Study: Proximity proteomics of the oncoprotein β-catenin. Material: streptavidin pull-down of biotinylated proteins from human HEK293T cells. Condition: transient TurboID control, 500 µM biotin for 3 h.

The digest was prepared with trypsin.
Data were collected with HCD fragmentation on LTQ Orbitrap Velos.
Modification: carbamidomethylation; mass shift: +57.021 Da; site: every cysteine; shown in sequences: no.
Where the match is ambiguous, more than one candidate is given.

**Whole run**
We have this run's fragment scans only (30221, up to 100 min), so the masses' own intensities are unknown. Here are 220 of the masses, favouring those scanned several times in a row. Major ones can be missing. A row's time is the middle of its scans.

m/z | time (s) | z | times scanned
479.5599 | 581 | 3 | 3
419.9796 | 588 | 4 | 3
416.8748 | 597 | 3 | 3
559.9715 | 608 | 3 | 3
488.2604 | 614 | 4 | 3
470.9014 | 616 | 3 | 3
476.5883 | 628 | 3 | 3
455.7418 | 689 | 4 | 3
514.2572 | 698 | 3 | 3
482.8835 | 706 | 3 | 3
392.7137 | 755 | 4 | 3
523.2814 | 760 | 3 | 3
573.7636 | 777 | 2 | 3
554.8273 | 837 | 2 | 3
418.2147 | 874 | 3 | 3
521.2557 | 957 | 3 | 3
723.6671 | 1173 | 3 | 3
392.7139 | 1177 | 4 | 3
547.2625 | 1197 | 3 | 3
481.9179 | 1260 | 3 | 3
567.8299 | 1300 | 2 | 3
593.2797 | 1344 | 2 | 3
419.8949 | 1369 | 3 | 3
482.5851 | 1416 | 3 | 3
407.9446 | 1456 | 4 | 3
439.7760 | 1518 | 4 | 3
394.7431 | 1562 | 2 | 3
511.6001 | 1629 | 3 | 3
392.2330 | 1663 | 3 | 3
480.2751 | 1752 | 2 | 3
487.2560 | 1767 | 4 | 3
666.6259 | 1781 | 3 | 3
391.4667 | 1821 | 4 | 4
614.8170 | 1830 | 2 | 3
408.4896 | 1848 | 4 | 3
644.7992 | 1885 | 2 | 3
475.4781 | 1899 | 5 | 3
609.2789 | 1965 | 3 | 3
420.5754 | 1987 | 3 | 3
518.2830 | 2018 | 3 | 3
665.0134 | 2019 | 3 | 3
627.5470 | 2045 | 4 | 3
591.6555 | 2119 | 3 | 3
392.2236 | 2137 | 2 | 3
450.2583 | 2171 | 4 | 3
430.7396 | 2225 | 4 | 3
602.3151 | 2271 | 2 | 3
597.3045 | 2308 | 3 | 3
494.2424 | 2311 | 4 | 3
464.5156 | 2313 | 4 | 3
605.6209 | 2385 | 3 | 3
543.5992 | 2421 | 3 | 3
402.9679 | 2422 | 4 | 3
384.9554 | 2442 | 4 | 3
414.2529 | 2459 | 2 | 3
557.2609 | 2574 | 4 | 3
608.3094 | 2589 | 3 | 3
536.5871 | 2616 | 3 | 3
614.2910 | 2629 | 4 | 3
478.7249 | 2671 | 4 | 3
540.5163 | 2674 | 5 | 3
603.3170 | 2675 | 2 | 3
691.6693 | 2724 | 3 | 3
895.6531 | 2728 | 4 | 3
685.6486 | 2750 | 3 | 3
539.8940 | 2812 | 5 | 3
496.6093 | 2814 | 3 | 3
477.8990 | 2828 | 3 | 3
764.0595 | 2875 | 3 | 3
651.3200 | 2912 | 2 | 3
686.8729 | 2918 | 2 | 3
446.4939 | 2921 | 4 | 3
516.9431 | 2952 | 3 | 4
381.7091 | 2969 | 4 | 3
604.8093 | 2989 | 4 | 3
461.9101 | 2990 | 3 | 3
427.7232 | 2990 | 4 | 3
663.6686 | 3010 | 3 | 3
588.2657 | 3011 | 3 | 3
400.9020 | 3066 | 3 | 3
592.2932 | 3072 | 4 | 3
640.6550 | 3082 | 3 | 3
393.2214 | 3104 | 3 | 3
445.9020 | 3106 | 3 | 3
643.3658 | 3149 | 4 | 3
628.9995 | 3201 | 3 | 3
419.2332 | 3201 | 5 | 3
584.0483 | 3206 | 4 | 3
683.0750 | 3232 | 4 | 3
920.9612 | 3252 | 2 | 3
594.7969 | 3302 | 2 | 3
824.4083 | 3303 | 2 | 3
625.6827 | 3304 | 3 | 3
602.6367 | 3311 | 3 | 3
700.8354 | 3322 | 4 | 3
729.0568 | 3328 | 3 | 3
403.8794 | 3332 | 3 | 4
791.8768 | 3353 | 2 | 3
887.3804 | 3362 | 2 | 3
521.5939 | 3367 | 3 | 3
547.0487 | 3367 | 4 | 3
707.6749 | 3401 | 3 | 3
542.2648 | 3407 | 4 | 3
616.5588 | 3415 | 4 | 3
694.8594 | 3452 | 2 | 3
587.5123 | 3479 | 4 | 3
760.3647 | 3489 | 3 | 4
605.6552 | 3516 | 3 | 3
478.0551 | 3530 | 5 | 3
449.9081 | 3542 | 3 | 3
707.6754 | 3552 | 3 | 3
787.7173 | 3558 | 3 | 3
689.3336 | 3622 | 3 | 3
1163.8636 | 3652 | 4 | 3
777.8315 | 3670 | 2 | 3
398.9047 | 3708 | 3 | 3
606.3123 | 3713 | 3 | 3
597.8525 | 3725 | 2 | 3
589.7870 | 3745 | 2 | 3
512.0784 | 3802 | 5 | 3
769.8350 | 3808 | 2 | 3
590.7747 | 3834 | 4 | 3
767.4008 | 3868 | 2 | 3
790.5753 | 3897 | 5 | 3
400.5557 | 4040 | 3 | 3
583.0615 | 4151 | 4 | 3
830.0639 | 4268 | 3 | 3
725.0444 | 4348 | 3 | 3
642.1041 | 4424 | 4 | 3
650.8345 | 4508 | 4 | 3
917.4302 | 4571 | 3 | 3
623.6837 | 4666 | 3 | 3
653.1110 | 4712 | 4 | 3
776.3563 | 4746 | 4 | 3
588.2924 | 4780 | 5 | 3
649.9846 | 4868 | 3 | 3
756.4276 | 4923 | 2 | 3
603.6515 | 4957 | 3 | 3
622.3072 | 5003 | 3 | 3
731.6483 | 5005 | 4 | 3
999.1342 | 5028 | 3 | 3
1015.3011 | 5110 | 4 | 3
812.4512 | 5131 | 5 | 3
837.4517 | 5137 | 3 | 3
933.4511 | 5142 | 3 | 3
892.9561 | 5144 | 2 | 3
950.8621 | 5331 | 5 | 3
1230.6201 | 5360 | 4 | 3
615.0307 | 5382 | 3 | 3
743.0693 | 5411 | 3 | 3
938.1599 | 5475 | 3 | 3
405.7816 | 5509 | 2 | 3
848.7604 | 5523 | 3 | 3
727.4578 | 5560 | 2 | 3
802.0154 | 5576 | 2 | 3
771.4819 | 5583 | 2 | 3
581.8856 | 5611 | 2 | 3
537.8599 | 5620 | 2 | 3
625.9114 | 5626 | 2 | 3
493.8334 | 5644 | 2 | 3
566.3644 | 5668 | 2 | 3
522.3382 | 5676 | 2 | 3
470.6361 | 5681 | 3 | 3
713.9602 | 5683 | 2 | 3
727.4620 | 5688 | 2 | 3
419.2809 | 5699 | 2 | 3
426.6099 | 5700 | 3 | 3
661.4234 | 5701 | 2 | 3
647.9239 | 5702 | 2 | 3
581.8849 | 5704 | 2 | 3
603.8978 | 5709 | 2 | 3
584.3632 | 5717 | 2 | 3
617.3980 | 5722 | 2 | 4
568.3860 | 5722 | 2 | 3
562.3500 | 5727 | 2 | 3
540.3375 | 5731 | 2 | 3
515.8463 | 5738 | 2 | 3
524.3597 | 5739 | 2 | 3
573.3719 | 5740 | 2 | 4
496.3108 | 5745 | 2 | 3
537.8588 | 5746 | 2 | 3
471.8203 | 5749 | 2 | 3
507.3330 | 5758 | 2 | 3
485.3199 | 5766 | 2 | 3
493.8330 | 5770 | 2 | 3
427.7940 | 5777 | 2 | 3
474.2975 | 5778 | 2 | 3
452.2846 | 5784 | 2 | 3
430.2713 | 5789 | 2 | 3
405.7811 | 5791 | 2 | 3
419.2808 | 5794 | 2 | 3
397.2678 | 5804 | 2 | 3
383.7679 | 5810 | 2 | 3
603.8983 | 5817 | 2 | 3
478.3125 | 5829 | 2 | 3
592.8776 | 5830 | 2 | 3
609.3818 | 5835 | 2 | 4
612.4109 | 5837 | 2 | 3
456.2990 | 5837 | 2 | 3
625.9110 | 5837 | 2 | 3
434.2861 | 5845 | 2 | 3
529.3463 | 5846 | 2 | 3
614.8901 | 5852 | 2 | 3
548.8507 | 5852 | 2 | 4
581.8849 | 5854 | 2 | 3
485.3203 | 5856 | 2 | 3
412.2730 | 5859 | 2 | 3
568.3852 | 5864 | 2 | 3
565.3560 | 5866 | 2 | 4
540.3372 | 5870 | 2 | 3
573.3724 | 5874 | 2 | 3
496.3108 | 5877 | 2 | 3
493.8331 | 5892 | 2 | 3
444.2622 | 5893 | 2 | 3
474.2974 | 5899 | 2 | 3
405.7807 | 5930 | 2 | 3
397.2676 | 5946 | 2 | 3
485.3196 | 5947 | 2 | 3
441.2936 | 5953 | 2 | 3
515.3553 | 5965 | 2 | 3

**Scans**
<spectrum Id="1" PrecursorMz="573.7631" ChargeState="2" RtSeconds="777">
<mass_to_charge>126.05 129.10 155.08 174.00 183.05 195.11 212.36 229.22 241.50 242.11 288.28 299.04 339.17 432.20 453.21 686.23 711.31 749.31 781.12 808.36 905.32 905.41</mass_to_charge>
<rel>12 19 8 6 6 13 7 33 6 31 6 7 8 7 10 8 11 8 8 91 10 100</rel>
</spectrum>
Ions assigned: 711.31 [y7], 808.36 [y8 +P], 905.41 [y9 +P], 453.21 [y9^2], 242.11 [b3 +SGP], 339.17 [b4 +P], 155.08 [internal GP], 195.11 [internal PP]
Ranked matches:
1) SGPPPSSGMSSR, 0.90

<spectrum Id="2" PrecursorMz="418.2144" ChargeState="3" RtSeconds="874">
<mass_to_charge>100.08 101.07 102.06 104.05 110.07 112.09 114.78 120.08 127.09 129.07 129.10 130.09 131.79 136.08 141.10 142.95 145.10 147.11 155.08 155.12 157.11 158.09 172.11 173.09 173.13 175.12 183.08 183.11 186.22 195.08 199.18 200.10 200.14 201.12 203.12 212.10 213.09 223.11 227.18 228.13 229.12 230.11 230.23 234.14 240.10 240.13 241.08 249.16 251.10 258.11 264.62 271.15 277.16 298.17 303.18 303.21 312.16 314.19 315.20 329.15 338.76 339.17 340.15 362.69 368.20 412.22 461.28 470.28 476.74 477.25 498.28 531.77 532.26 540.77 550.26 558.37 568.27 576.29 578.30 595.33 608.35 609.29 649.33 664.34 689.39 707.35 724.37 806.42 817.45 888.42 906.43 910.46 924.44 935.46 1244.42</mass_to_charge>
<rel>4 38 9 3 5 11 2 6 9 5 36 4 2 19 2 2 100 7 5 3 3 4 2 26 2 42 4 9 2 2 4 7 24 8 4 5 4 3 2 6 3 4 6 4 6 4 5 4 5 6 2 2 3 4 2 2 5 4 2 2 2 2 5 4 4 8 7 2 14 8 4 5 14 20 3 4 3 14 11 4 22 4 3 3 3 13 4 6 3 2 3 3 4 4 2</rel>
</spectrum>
Ions assigned: 175.12 [y1 +R], 595.33 [y4 +TYR], 298.17 [y4^2], 724.37 [y5 +E], 362.69 [y5^2], 412.22 [y6^2 +V], 476.74 [y7^2 +E], 540.77 [y8^2 +Q], 576.29 [y9^2 +A], 173.09 [b2 +TA], 157.11 [y1-H2O], 158.09 [y1-NH3], 314.19 [y2-NH3], 477.25 [y3-NH3], 578.30 [y4-NH3], 707.35 [y5-NH3], 806.42 [y6-NH3], 935.46 [y7-NH3], 531.77 [y8-H2O^2], 532.26 [y8-NH3^2], 155.08 [b2-H2O], 145.10 [a2], 172.11 [internal AQ-CO], 200.10 [internal AQ], 201.12 [internal EV-CO], 229.12 [internal EV], 230.11 [internal QE-CO], 240.10 [internal QE-H2O], 258.11 [internal QE], 329.15 [internal AQE], 550.26 [internal ETYR], 101.07 [Imm-Q], 102.06 [Imm-E], 112.09 [Imm-R-NH3], 136.08 [Imm-Y]
Ranked matches:
1) TAQEVETYRR, 0.99

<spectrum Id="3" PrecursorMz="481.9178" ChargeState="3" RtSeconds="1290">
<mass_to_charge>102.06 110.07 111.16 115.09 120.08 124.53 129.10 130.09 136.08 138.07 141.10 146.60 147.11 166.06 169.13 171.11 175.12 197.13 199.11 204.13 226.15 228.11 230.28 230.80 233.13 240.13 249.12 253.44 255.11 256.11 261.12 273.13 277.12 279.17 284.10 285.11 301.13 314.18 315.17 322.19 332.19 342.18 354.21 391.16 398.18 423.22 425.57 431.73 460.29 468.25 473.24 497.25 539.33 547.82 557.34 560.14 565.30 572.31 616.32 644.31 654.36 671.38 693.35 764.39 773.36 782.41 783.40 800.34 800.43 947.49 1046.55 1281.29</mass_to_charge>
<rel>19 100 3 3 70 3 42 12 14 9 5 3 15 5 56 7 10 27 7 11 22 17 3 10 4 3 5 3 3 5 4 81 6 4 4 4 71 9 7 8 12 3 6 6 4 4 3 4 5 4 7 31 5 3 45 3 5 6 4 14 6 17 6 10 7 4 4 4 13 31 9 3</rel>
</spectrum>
Ions assigned: 147.11 [y1 +K], 204.13 [y2 +G], 332.19 [y3 +Q], 460.29 [y4 +K], 557.34 [y5 +P], 279.17 [y5^2], 671.38 [y6 +N], 800.43 [y7 +E], 947.49 [y8 +F], 1046.55 [y9 +V], 572.31 [y10^2 +P], 301.13 [b2 +HY], 398.18 [b3 +P], 497.25 [b4 +V], 644.31 [b5 +F], 773.36 [b6 +E], 129.10 [y1-H2O], 130.09 [y1-NH3], 314.18 [y3-H2O], 315.17 [y3-NH3], 654.36 [y6-NH3], 782.41 [y7-H2O], 783.40 [y7-NH3], 273.13 [a2], 616.32 [a5], 169.13 [internal PV-CO], 197.13 [internal PV], 226.15 [internal PK], 233.13 [internal YP-CO], 249.12 [internal FE-CO], 261.12 [internal YP], 277.12 [internal FE], 354.21 [internal PKQ], 391.16 [internal FEN], 468.25 [internal NPKQ], 473.24 [internal PVFE], 102.06 [Imm-E], 110.07 [Imm-H], 120.08 [Imm-F], 136.08 [Imm-Y]
Ranked matches:
1) HYPVFENPKQGK, 0.99

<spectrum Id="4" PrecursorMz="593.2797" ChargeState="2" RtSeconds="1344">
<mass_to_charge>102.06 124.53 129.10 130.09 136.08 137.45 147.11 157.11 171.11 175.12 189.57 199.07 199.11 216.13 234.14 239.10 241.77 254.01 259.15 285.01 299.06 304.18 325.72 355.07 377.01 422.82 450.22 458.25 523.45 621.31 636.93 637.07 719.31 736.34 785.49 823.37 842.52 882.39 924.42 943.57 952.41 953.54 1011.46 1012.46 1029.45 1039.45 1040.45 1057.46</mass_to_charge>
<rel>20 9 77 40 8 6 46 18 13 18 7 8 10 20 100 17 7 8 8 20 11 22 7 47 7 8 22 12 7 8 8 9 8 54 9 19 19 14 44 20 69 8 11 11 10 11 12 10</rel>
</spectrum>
Ions assigned: 147.11 [y1 +K], 234.14 [y2 +S], 450.22 [y4 +SE], 882.39 [y8], 1029.45 [y9 +F], 304.18 [b2 +RF], 458.25 [b4 +PG], 621.31 [b5 +Y], 736.34 [b6 +D], 823.37 [b7 +S], 952.41 [b8 +E], 1039.45 [b9 +S], 129.10 [y1-H2O], 130.09 [y1-NH3], 216.13 [y2-H2O], 719.31 [b6-NH3], 924.42 [a8], 1011.46 [a9], 102.06 [Imm-E], 136.08 [Imm-Y], 1012.46 [a9 isotope], 1040.45 [b9 isotope]
Ranked matches:
1) RFPGYDSESK, 0.99

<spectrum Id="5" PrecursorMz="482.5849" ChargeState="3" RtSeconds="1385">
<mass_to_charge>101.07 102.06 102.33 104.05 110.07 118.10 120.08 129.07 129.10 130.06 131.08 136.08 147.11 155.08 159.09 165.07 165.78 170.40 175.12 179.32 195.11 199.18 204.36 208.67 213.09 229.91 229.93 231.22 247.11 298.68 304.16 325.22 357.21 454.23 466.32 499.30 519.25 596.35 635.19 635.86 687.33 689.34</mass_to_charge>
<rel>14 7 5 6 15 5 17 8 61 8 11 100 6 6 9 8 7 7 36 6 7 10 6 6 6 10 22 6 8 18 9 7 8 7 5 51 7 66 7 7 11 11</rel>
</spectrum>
Ions assigned: 175.12 [y1 +R], 499.30 [y4 +PVQ], 596.35 [y5 +P], 298.68 [y5^2], 357.21 [b3 +EKV], 687.33 [b6 +DSQ], 454.23 [b4-H2O], 102.06 [a1], 195.11 [internal PP], 101.07 [Imm-Q], 136.08 [Imm-Y]
Ranked matches:
1) EKVDSQYPPVQR, 0.90

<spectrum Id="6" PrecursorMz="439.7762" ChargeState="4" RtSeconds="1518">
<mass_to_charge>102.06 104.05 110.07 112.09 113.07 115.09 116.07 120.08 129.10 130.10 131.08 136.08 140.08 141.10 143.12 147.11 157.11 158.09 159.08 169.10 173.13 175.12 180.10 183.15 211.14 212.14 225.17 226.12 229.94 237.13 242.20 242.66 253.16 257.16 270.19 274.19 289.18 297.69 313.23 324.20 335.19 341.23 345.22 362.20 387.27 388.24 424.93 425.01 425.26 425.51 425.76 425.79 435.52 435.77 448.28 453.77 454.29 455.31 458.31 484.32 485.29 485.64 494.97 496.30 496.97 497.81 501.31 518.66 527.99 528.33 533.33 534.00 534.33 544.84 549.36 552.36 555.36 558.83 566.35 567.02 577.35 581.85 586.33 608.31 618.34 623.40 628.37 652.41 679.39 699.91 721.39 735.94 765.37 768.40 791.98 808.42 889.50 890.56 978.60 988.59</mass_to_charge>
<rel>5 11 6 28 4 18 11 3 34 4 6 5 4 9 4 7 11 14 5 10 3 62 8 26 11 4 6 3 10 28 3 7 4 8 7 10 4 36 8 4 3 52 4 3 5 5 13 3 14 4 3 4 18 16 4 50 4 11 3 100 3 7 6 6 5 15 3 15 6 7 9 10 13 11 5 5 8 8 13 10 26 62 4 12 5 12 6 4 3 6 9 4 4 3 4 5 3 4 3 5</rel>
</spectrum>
Ions assigned: 175.12 [y1 +R], 274.19 [y2 +V], 387.27 [y3 +I], 484.32 [y4 +P], 242.66 [y4^2], 425.79 [y7^2 +PIR], 454.29 [y8^2 +G], 497.81 [y9^2 +S], 533.33 [y10^2 +A], 581.85 [y11^2 +P], 388.24 [y11^3], 496.30 [y14^3 +APR], 534.00 [y15^3 +I], 270.19 [b2 +RI], 341.23 [b3 +A], 297.69 [b5^2 +PR], 453.77 [b9^2], 558.83 [b11^2 +PI], 424.93 [b12^3 +R], 494.97 [b14^3 +PI], 527.99 [b15^3 +V], 157.11 [y1-H2O], 158.09 [y1-NH3], 257.16 [y2-NH3], 623.40 [y5-NH3], 890.56 [y8-NH3], 699.91 [y13-NH3^2], 791.98 [y15-NH3^2], 253.16 [b2-NH3], 324.20 [b3-NH3], 577.35 [b5-NH3], 289.18 [b5-NH3^2], 889.50 [b9-NH3], 628.37 [b12-NH3^2], 242.20 [a2], 313.23 [a3], 435.52 [precursor-NH3^4], 131.08 [internal AS-CO], 141.10 [internal AP-CO], 159.08 [internal AS], 169.10 [internal AP], 183.15 [internal PI-CO], 211.14 [internal PI], 112.09 [Imm-R-NH3], 425.26 [b12^3 isotope], 435.77 [precursor-NH3^4 isotope], 528.33 [b15^3 isotope], 534.33 [y15^3 isotope]
Ranked matches:
1) RIAPRPASGPIRPIVR, 0.99

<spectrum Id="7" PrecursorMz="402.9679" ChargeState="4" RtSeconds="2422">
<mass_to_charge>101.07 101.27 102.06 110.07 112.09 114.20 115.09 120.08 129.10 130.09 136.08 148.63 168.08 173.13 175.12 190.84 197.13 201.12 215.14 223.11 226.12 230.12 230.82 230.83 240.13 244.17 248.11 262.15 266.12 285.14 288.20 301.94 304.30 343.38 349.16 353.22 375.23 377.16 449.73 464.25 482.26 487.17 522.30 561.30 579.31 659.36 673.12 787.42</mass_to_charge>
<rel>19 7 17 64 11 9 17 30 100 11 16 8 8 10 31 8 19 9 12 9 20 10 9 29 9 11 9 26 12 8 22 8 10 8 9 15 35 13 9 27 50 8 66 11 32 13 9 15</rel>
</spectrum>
Ions assigned: 175.12 [y1 +R], 262.15 [y2 +S], 375.23 [y3 +L], 522.30 [y4 +F], 659.36 [y5 +H], 787.42 [y7 +GA], 449.73 [y8-NH3^2], 353.22 [b3-H2O], 482.26 [b4-H2O], 579.31 [b5-H2O], 102.06 [a1], 215.14 [a2], 173.13 [internal LS-CO], 201.12 [internal LS], 226.12 [internal PQ], 266.12 [internal GAH], 285.14 [internal HF], 101.07 [Imm-Q], 110.07 [Imm-H], 112.09 [Imm-R-NH3], 120.08 [Imm-F]
Ranked matches:
1) ELKEPPQGAHFLSR, 0.90

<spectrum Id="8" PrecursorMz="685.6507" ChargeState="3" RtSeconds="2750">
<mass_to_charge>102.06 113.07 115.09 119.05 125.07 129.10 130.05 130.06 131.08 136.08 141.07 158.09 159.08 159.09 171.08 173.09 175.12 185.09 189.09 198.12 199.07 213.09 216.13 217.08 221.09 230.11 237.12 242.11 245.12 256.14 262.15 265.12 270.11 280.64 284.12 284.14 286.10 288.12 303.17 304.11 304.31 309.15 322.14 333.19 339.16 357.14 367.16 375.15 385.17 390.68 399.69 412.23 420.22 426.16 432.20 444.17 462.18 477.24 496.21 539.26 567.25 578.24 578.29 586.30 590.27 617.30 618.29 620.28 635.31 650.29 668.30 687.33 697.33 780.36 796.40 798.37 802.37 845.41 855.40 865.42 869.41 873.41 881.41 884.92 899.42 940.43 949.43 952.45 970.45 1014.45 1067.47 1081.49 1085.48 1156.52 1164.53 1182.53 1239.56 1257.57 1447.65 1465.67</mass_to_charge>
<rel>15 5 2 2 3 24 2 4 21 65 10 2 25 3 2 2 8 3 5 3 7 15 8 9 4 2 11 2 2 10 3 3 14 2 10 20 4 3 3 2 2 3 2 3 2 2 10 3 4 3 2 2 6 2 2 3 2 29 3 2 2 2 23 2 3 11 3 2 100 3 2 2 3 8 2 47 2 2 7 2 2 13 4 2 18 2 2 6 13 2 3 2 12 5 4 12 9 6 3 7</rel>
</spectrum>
Ions assigned: 175.12 [y1 +R], 262.15 [y2 +S], 333.19 [y3 +A], 420.22 [y4 +S], 477.24 [y5 +G], 578.29 [y6 +T], 635.31 [y7 +G], 798.37 [y8 +Y], 399.69 [y8^2], 899.42 [y9 +T], 1182.53 [y12 +PDA], 1465.67 [y14 +PW], 159.08 [b2 +AS], 288.12 [b3 +E], 375.15 [b4 +S], 462.18 [b5 +S], 590.27 [b6 +K], 687.33 [b7 +P], 873.41 [b8 +W], 970.45 [b9 +P], 1085.48 [b10 +D], 1156.52 [b11 +A], 1257.57 [b12 +T], 158.09 [y1-NH3], 245.12 [y2-NH3], 280.64 [y6-H2O^2], 617.30 [y7-H2O], 309.15 [y7-H2O^2], 780.36 [y8-H2O], 390.68 [y8-H2O^2], 881.41 [y9-H2O], 1164.53 [y12-H2O], 1447.65 [y14-H2O], 940.43 [y18-NH3^2], 141.07 [b2-H2O], 270.11 [b3-H2O], 357.14 [b4-H2O], 444.17 [b5-H2O], 855.40 [b8-H2O], 952.45 [b9-H2O], 1067.47 [b10-H2O], 1239.56 [b12-H2O], 620.28 [b12-H2O^2], 131.08 [a2], 845.41 [a8], 173.09 [internal AT], 185.09 [internal PD-CO], 189.09 [internal SE-CO], 198.12 [internal SK-H2O], 199.07 [internal SE-H2O], 213.09 [internal PD], 216.13 [internal SK], 217.08 [internal SE], 221.09 [internal YG], 237.12 [internal TY-CO], 256.14 [internal PW-CO], 265.12 [internal TY], 284.12 [internal PDA], 284.14 [internal PW], 286.10 [internal SES-H2O], 303.17 [internal SSK], 304.11 [internal SES], 322.14 [internal TYG], 385.17 [internal PDAT], 412.23 [internal KPW], 432.20 [internal ESSK], 496.21 [internal PWPD], 567.25 [internal PWPDA], 668.30 [internal PWPDAT], 102.06 [Imm-E], 136.08 [Imm-Y], 159.09 [Imm-W]
Ranked matches:
1) ASESSKPWPDATYGTGSASR, 0.99

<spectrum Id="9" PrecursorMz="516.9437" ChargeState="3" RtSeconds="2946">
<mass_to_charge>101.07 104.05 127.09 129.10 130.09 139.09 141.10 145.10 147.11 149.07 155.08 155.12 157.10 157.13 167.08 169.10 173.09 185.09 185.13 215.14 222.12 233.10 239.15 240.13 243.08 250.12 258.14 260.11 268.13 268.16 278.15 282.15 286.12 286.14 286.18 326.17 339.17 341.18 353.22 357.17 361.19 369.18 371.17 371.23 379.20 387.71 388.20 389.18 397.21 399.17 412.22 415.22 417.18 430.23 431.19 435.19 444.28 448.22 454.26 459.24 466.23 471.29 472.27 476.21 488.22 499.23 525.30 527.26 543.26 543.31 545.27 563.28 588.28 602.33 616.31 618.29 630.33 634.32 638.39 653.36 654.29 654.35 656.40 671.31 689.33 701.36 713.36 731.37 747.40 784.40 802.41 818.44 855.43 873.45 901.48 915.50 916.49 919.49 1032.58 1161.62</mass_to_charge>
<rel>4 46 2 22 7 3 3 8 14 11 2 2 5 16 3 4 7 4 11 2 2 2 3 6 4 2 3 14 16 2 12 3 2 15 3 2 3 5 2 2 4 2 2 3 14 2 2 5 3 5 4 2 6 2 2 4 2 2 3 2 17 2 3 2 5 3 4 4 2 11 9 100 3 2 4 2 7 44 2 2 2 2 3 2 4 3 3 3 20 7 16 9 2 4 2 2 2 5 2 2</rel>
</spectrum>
Ions assigned: 147.11 [y1 +K], 278.15 [y2 +M], 379.20 [y3 +T], 466.23 [y4 +S], 563.28 [y5 +P], 282.15 [y5^2], 634.32 [y6 +A], 747.40 [y7 +L], 818.44 [y8 +A], 919.49 [y9 +T], 1032.58 [y10 +I], 1161.62 [y11 +E], 260.11 [b2 +MQ], 388.20 [b3 +K], 630.33 [b5 +EI], 731.37 [b6 +T], 802.41 [b7 +A], 915.50 [b8 +L], 129.10 [y1-H2O], 130.09 [y1-NH3], 361.19 [y3-H2O], 448.22 [y4-H2O], 545.27 [y5-H2O], 616.31 [y6-H2O], 901.48 [y9-H2O], 243.08 [b2-NH3], 371.17 [b3-NH3], 499.23 [b4-H2O], 250.12 [b4-H2O^2], 713.36 [b6-H2O], 784.40 [b7-H2O], 602.33 [a5], 141.10 [internal AP-CO], 145.10 [internal TA-CO], 155.08 [internal TA-H2O], 157.10 [internal PS-CO], 157.13 [internal AL-CO], 167.08 [internal PS-H2O], 169.10 [internal AP], 173.09 [internal TA], 185.09 [internal PS], 185.13 [internal AL], 215.14 [internal IT], 233.10 [internal TM], 240.13 [internal KE-H2O], 258.14 [internal KE], 268.13 [internal PST-H2O], 268.16 [internal ITA-H2O], 286.14 [internal PST], 286.18 [internal ITA], 353.22 [internal ALAP], 357.17 [internal APST], 371.23 [internal KEI], 415.22 [internal EITA], 417.18 [internal PSTM], 472.27 [internal KEIT], 101.07 [Imm-Q], 104.05 [Imm-M]
Ranked matches:
1) MQKEITALAPSTMK, 0.99

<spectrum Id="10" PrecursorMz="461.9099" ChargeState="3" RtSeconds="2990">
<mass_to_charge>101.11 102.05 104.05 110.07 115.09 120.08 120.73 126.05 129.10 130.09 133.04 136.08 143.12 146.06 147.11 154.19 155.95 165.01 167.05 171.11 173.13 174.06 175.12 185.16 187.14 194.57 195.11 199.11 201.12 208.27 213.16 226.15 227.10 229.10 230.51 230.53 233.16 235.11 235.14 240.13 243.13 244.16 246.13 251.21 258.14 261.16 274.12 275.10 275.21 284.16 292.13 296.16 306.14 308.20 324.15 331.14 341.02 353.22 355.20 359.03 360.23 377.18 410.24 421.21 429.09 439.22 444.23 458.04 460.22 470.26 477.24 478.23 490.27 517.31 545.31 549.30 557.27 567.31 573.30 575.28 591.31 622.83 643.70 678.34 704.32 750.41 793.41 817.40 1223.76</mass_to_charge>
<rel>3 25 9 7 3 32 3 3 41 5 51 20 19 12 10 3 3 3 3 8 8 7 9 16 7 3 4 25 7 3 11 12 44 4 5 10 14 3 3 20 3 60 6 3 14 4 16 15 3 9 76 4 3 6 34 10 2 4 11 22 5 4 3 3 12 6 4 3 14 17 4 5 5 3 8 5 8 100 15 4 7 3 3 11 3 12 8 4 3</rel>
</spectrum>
Ions assigned: 147.11 [y1 +K], 244.16 [y2 +P], 470.26 [y4 +PE], 567.31 [y5 +P], 284.16 [y5^2], 793.41 [y7 +PE], 258.14 [b2 +EK], 421.21 [b3 +Y], 478.23 [b4 +G], 591.31 [b5 +I], 296.16 [b5^2], 817.40 [b7 +PE], 129.10 [y1-H2O], 130.09 [y1-NH3], 226.15 [y2-H2O], 355.20 [y3-H2O], 549.30 [y5-H2O], 678.34 [y6-H2O], 240.13 [b2-H2O], 460.22 [b4-H2O], 573.30 [b5-H2O], 102.05 [a1], 306.14 [internal PEP-H2O], 324.15 [internal PEP], 101.11 [Imm-K], 136.08 [Imm-Y]
Ranked matches:
1) EKYGIPEPPEPK, 0.99

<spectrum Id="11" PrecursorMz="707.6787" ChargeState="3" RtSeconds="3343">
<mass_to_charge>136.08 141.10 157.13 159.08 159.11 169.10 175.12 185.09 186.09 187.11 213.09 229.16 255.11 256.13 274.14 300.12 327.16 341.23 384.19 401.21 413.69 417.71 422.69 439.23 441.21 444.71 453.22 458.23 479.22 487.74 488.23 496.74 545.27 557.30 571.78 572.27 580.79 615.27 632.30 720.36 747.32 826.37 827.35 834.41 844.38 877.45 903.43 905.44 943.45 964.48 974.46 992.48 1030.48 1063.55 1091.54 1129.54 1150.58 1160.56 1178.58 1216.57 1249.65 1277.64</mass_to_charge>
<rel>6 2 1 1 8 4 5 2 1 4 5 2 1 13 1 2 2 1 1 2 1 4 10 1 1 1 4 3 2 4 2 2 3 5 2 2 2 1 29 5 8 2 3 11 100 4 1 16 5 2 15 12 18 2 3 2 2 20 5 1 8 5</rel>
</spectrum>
Ions assigned: 175.12 [y1 +R], 401.21 [y3 +PE], 458.23 [y4 +G], 545.27 [y5 +S], 632.30 [y6 +S], 747.32 [y7 +D], 844.38 [y8 +P], 422.69 [y8^2], 943.45 [y9 +V], 1030.48 [y10 +S], 1129.54 [y11 +V], 1216.57 [y12 +S], 341.23 [b3 +ALR], 557.30 [b5 +TD], 720.36 [b6 +Y], 834.41 [b7 +N], 417.71 [b7^2], 905.44 [b8 +A], 453.22 [b8^2], 992.48 [b9 +S], 496.74 [b9^2], 1091.54 [b10 +V], 1178.58 [b11 +S], 1277.64 [b12 +V], 384.19 [y3-NH3], 441.21 [y4-NH3], 615.27 [y6-NH3], 826.37 [y8-H2O], 827.35 [y8-NH3], 413.69 [y8-H2O^2], 444.71 [b8-NH3^2], 974.46 [b9-H2O], 487.74 [b9-H2O^2], 488.23 [b9-NH3^2], 1160.56 [b11-H2O], 580.79 [b11-H2O^2], 157.13 [a2], 877.45 [a8], 964.48 [a9], 1063.55 [a10], 1150.58 [a11], 1249.65 [a12], 159.08 [internal AS], 159.11 [internal SV-CO], 169.10 [internal SV-H2O], 185.09 [internal PD-CO], 186.09 [internal NA], 187.11 [internal SV], 213.09 [internal PD], 256.13 [internal SVS-H2O], 274.14 [internal SVS], 300.12 [internal PDS], 136.08 [Imm-Y]
Ranked matches:
1) ALRTDYNASVSVPDSSGPER, 0.99

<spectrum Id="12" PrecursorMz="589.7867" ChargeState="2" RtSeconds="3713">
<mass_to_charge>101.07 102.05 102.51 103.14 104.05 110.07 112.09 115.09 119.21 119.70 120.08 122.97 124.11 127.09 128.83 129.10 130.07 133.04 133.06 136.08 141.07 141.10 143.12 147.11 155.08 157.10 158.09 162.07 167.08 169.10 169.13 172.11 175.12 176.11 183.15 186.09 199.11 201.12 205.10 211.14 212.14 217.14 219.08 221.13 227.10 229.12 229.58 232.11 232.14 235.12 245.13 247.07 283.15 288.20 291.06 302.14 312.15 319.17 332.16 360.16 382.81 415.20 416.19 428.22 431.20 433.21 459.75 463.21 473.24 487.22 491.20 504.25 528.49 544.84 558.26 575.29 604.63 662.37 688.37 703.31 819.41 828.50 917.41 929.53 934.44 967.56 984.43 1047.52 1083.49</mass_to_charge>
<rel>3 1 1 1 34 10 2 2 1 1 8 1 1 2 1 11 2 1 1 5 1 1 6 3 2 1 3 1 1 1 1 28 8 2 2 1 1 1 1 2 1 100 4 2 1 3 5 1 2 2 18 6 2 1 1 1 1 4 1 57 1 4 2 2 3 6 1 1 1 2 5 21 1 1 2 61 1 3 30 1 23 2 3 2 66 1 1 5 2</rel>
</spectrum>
Ions assigned: 175.12 [y1 +R], 232.14 [y2 +G], 319.17 [y3 +S], 433.21 [y4 +N], 504.25 [y5 +A], 575.29 [y6 +A], 688.37 [y7 +L], 819.41 [y8 +M], 934.44 [y9 +D], 1047.52 [y10 +I], 245.13 [b2 +MI], 360.16 [b3 +D], 491.20 [b4 +M], 158.09 [y1-NH3], 302.14 [y3-NH3], 415.20 [y4-H2O], 416.19 [y4-NH3], 487.22 [y5-NH3], 558.26 [y6-NH3], 917.41 [y9-NH3], 217.14 [a2], 332.16 [a3], 463.21 [a4], 186.09 [internal AN], 201.12 [internal ID-CO], 219.08 [internal DM-CO], 229.12 [internal ID], 247.07 [internal DM], 431.20 [internal DMLA], 473.24 [internal IDML], 104.05 [Imm-M], 112.09 [Imm-R-NH3]
Ranked matches:
1) MIDMLAANSGR, 0.99

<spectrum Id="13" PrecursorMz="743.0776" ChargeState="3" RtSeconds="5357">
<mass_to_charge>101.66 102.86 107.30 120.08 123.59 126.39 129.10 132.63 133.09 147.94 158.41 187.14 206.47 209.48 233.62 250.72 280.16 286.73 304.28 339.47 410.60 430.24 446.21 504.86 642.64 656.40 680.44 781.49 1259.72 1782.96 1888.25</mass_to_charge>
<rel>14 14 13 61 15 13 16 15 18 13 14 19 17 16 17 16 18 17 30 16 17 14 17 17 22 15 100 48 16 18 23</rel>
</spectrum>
Ions assigned: 680.44 [y6], 781.49 [y7 +T], 446.21 [b4], 120.08 [Imm-F]
Ranked matches:
1) MSVQPTVSLGGFEITPPVVLR, 0.60

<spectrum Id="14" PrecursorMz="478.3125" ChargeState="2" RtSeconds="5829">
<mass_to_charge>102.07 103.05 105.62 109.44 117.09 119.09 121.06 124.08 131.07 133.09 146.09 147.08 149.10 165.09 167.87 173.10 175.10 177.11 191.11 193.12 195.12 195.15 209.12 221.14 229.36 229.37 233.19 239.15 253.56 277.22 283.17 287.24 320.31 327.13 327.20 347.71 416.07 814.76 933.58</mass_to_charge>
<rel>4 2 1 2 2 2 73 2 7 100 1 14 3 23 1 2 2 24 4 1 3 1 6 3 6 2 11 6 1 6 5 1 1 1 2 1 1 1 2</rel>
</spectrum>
Ions assigned: 173.10 [b2 +TA], 221.14 [y4-NH3^2]
Ranked matches:
1) TALVLTPLK, 0.60

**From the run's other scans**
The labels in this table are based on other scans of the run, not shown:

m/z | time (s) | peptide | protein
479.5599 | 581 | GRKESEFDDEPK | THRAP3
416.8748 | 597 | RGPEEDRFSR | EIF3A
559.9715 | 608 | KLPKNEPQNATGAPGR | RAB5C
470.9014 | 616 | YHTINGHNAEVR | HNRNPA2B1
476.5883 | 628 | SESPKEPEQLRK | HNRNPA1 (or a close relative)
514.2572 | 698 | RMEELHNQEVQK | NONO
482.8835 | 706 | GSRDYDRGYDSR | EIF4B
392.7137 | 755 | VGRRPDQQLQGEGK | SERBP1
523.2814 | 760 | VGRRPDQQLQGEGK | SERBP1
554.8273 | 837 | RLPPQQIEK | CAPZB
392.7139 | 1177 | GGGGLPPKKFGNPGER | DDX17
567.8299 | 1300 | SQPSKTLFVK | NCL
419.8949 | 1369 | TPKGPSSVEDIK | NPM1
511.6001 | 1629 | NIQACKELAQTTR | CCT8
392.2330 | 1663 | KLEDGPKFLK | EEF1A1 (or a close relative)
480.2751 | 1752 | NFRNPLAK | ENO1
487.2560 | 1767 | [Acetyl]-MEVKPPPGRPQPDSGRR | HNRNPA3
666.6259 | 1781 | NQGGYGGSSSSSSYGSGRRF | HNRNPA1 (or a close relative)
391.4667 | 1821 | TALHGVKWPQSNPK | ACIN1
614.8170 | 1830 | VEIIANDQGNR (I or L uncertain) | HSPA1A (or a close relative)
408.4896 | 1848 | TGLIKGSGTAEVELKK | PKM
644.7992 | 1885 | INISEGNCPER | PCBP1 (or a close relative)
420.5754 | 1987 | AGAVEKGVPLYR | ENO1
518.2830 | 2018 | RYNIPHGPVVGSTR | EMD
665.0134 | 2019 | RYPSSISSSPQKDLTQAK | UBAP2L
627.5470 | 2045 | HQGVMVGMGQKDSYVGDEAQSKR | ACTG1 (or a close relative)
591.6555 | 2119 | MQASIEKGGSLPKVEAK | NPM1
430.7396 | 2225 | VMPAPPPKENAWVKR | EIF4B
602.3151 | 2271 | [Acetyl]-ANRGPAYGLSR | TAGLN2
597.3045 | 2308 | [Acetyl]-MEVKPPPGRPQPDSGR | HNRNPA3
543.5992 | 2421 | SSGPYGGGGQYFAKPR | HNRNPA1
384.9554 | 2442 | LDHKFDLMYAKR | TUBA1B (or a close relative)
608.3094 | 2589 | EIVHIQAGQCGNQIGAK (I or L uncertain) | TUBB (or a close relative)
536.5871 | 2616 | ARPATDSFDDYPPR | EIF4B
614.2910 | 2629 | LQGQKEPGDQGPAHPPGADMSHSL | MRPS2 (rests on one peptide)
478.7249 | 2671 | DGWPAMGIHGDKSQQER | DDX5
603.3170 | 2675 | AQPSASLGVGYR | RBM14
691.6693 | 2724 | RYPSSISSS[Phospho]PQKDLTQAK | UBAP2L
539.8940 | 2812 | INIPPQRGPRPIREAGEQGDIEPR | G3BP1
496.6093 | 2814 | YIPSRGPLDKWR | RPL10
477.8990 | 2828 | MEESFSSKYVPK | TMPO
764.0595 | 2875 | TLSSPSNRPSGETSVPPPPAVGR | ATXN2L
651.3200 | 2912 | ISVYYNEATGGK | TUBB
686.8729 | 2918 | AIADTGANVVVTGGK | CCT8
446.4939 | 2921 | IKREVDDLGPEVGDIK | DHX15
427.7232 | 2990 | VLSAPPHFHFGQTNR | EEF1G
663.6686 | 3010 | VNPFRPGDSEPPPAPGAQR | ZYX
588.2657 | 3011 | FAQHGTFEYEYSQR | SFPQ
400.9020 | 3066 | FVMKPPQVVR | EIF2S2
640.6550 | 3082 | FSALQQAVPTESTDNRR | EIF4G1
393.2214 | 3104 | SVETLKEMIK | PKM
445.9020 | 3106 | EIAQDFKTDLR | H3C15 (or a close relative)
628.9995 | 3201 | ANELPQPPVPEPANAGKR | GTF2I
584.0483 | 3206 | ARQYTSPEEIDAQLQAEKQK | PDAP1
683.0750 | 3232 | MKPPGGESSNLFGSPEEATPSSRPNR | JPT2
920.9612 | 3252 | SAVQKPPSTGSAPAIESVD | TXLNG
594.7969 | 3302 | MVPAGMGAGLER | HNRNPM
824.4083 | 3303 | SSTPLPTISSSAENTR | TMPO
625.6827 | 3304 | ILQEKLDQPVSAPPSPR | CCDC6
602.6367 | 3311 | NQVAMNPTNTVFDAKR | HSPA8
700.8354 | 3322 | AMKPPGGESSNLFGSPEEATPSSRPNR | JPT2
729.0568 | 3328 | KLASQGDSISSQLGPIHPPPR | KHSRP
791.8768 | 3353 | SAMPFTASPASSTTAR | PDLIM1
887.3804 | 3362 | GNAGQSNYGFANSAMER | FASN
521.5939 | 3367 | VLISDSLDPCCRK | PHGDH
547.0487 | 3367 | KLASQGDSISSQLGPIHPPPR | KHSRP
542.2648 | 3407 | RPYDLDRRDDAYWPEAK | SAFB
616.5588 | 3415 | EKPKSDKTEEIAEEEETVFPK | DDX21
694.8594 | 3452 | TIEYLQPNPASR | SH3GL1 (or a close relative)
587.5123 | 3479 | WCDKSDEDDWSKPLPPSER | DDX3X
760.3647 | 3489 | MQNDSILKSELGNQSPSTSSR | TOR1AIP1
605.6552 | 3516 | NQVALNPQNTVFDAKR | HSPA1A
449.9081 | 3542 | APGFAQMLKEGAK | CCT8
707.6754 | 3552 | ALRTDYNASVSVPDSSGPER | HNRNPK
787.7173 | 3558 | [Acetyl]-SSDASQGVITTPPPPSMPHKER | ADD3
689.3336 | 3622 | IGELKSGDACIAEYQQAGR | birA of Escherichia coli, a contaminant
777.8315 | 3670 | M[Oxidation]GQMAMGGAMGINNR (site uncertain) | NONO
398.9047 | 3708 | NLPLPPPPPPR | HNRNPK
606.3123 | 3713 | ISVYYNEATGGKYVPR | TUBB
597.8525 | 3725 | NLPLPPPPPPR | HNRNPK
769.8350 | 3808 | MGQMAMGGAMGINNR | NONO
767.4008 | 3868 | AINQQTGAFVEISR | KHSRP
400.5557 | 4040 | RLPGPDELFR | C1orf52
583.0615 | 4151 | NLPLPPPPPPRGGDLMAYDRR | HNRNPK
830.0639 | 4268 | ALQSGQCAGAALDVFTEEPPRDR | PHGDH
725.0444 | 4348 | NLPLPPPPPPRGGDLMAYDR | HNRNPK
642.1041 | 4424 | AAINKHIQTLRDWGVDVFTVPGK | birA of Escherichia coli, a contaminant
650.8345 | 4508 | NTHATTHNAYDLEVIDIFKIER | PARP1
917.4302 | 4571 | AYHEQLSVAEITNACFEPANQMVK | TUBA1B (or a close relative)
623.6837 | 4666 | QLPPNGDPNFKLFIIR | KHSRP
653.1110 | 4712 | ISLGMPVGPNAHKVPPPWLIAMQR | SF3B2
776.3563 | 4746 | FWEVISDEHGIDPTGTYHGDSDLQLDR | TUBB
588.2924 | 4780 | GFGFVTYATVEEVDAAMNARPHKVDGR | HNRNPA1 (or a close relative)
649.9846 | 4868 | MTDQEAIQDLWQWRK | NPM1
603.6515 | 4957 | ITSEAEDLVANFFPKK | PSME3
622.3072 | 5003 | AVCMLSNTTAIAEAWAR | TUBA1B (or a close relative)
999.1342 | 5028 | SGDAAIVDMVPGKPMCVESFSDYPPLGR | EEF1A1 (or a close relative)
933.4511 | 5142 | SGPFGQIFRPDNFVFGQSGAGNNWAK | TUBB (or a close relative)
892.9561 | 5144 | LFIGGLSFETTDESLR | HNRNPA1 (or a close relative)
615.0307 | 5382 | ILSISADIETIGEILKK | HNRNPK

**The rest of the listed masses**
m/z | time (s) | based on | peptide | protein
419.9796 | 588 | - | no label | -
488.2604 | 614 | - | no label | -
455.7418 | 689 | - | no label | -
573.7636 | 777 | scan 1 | SGPPPSSGMSSR | RBM12
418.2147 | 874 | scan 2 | TAQEVETYRR | DDX5
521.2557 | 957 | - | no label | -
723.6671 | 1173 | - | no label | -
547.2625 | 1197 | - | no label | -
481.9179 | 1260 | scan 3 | HYPVFENPKQGK | ADAR
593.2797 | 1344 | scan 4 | RFPGYDSESK | RPL5
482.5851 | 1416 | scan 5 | EKVDSQYPPVQR | NUP153
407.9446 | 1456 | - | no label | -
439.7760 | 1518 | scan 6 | RIAPRPASGPIRPIVR | RPL13
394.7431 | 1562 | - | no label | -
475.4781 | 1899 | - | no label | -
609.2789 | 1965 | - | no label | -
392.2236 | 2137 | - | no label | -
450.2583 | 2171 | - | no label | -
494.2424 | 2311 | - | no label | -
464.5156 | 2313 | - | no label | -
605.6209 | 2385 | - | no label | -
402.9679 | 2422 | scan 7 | ELKEPPQGAHFLSR | DHFR
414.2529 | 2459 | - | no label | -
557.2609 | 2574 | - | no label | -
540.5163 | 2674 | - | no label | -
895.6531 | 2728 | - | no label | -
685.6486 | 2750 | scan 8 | ASESSKPWPDATYGTGSASR | THRAP3
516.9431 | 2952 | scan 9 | MQKEITALAPSTMK | ACTG1 (or a close relative)
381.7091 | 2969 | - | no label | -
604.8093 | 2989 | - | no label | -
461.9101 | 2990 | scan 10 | EKYGIPEPPEPK | RBM10 (or a close relative)
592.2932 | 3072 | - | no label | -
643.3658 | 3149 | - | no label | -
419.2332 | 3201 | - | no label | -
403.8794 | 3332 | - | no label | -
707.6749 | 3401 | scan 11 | ALRTDYNASVSVPDSSGPER | HNRNPK
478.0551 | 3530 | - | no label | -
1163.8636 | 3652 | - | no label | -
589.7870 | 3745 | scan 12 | MIDMLAANSGR | DDX46
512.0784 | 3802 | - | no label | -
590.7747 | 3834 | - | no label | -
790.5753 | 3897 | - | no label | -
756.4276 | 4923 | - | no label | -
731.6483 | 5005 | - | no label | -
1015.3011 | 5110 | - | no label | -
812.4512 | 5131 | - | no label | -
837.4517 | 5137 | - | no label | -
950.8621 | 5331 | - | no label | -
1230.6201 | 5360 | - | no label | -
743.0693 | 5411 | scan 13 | MSVQPTVSLGGFEITPPVVLR (uncertain) | NPM1, if the peptide is right
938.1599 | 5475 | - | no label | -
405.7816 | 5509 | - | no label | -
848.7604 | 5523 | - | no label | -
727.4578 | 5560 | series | likely an ethoxylated polymer, in a series 44.026 Da apart in neutral mass | -
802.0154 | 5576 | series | likely an ethoxylated polymer, in a series 44.026 Da apart in neutral mass | -
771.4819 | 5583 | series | likely an ethoxylated polymer, in a series 44.026 Da apart in neutral mass | -
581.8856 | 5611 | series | likely an ethoxylated polymer, in a series 44.026 Da apart in neutral mass | -
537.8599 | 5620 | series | likely an ethoxylated polymer, in a series 44.026 Da apart in neutral mass | -
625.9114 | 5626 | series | likely an ethoxylated polymer, in a series 44.026 Da apart in neutral mass | -
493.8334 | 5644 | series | likely an ethoxylated polymer, in a series 44.026 Da apart in neutral mass | -
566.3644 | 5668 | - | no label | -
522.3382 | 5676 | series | likely an ethoxylated polymer, in a series 44.026 Da apart in neutral mass | -
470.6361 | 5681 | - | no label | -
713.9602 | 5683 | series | likely an ethoxylated polymer, in a series 44.026 Da apart in neutral mass | -
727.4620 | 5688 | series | likely an ethoxylated polymer, in a series 44.026 Da apart in neutral mass | -
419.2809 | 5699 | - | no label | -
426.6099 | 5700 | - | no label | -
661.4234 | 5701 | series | likely an ethoxylated polymer, in a series 44.026 Da apart in neutral mass | -
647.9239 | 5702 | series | likely an ethoxylated polymer, in a series 44.026 Da apart in neutral mass | -
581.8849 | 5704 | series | likely an ethoxylated polymer, in a series 44.026 Da apart in neutral mass | -
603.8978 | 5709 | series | likely an ethoxylated polymer, in a series 44.026 Da apart in neutral mass | -
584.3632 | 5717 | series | likely an ethoxylated polymer, in a series 44.026 Da apart in neutral mass | -
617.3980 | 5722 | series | likely an ethoxylated polymer, in a series 44.026 Da apart in neutral mass | -
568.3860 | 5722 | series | likely an ethoxylated polymer, in a series 44.026 Da apart in neutral mass | -
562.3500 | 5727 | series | likely an ethoxylated polymer, in a series 44.026 Da apart in neutral mass | -
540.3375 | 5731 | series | likely an ethoxylated polymer, in a series 44.026 Da apart in neutral mass | -
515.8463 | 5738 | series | likely an ethoxylated polymer, in a series 44.026 Da apart in neutral mass | -
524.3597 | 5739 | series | likely an ethoxylated polymer, in a series 44.026 Da apart in neutral mass | -
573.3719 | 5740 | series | likely an ethoxylated polymer, in a series 44.026 Da apart in neutral mass | -
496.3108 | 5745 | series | likely an ethoxylated polymer, in a series 44.026 Da apart in neutral mass | -
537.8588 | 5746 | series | likely an ethoxylated polymer, in a series 44.026 Da apart in neutral mass | -
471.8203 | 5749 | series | likely an ethoxylated polymer, in a series 44.026 Da apart in neutral mass | -
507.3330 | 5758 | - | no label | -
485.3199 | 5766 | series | likely an ethoxylated polymer, in a series 44.026 Da apart in neutral mass | -
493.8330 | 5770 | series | likely an ethoxylated polymer, in a series 44.026 Da apart in neutral mass | -
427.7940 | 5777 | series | likely an ethoxylated polymer, in a series 44.026 Da apart in neutral mass | -
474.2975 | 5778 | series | likely an ethoxylated polymer, in a series 44.026 Da apart in neutral mass | -
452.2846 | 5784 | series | likely an ethoxylated polymer, in a series 44.026 Da apart in neutral mass | -
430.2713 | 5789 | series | likely an ethoxylated polymer, in a series 44.026 Da apart in neutral mass | -
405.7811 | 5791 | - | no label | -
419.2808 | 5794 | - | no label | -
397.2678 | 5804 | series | likely an ethoxylated polymer, in a series 44.026 Da apart in neutral mass | -
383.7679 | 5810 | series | likely an ethoxylated polymer, in a series 44.026 Da apart in neutral mass | -
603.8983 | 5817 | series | likely an ethoxylated polymer, in a series 44.026 Da apart in neutral mass | -
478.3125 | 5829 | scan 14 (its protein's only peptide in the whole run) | TALVLTPLK (uncertain) | AMELX, if the peptide is right (rests on one peptide)
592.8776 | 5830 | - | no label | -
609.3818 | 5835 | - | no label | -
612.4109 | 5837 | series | likely an ethoxylated polymer, in a series 44.026 Da apart in neutral mass | -
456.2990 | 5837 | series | likely an ethoxylated polymer, in a series 44.026 Da apart in neutral mass | -
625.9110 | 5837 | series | likely an ethoxylated polymer, in a series 44.026 Da apart in neutral mass | -
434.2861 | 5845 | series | likely an ethoxylated polymer, in a series 44.026 Da apart in neutral mass | -
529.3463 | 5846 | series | likely an ethoxylated polymer, in a series 44.026 Da apart in neutral mass | -
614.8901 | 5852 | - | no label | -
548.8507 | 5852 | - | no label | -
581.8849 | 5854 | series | likely an ethoxylated polymer, in a series 44.026 Da apart in neutral mass | -
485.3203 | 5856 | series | likely an ethoxylated polymer, in a series 44.026 Da apart in neutral mass | -
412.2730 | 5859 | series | likely an ethoxylated polymer, in a series 44.026 Da apart in neutral mass | -
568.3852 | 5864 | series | likely an ethoxylated polymer, in a series 44.026 Da apart in neutral mass | -
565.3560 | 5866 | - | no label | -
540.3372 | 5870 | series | likely an ethoxylated polymer, in a series 44.026 Da apart in neutral mass | -
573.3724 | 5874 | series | likely an ethoxylated polymer, in a series 44.026 Da apart in neutral mass | -
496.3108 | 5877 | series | likely an ethoxylated polymer, in a series 44.026 Da apart in neutral mass | -
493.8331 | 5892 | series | likely an ethoxylated polymer, in a series 44.026 Da apart in neutral mass | -
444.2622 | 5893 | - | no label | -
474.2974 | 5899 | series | likely an ethoxylated polymer, in a series 44.026 Da apart in neutral mass | -
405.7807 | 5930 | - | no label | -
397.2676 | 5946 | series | likely an ethoxylated polymer, in a series 44.026 Da apart in neutral mass | -
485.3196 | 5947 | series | likely an ethoxylated polymer, in a series 44.026 Da apart in neutral mass | -
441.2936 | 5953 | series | likely an ethoxylated polymer, in a series 44.026 Da apart in neutral mass | -
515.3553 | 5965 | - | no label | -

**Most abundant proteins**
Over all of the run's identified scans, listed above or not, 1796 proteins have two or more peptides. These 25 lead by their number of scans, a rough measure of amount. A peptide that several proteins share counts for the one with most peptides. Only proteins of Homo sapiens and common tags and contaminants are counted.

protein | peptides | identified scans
Talin-1 (TLN1, Q9Y490) | 94 | 124
Tubulin beta chain (TUBB, P07437) | 34 | 101
T-complex protein 1 subunit theta (CCT8, P50990) | 55 | 100
Heterogeneous nuclear ribonucleoprotein M (HNRNPM, P52272) | 52 | 96
Heat shock 70 kDa protein 1A (HSPA1A, P0DMV8) | 53 | 94
Probable ATP-dependent RNA helicase DDX5 (DDX5, P17844) | 62 | 91
Poly [ADP-ribose] polymerase 1 (PARP1, P09874) | 61 | 88
Far upstream element-binding protein 2 (KHSRP, Q92945) | 44 | 86
Non-POU domain-containing octamer-binding protein (NONO, Q15233) | 42 | 86
Fatty acid synthase (FASN, P49327) | 70 | 85
Pyruvate kinase PKM (PKM, P14618) | 47 | 75
Heterogeneous nuclear ribonucleoprotein A1 (HNRNPA1, P09651) | 35 | 75
Bifunctional ligase/repressor BirA (birA, P06709, Escherichia coli), a common contaminant | 18 | 75
Alpha-enolase (ENO1, P06733) | 41 | 74
Heterogeneous nuclear ribonucleoprotein U (HNRNPU, Q00839) | 47 | 71
Elongation factor 1-alpha 1 (EEF1A1, P68104) (or a close relative) | 27 | 70
Heterogeneous nuclear ribonucleoprotein K (HNRNPK, P61978) | 30 | 69
Splicing factor, proline- and glutamine-rich (SFPQ, P23246) | 42 | 67
Heat shock cognate 71 kDa protein (HSPA8, P11142) | 37 | 62
Nucleolin (NCL, P19338) | 39 | 61
Actin, cytoplasmic 2 (ACTG1, P63261) | 32 | 60
Elongation factor 2 (EEF2, P13639) | 42 | 59
ATP-dependent RNA helicase A (DHX9, Q08211) | 50 | 58
C-1-tetrahydrofolate synthase, cytoplasmic (MTHFD1, P11586) | 44 | 58
Tubulin alpha-1B chain (TUBA1B, P68363) (or a close relative) | 26 | 55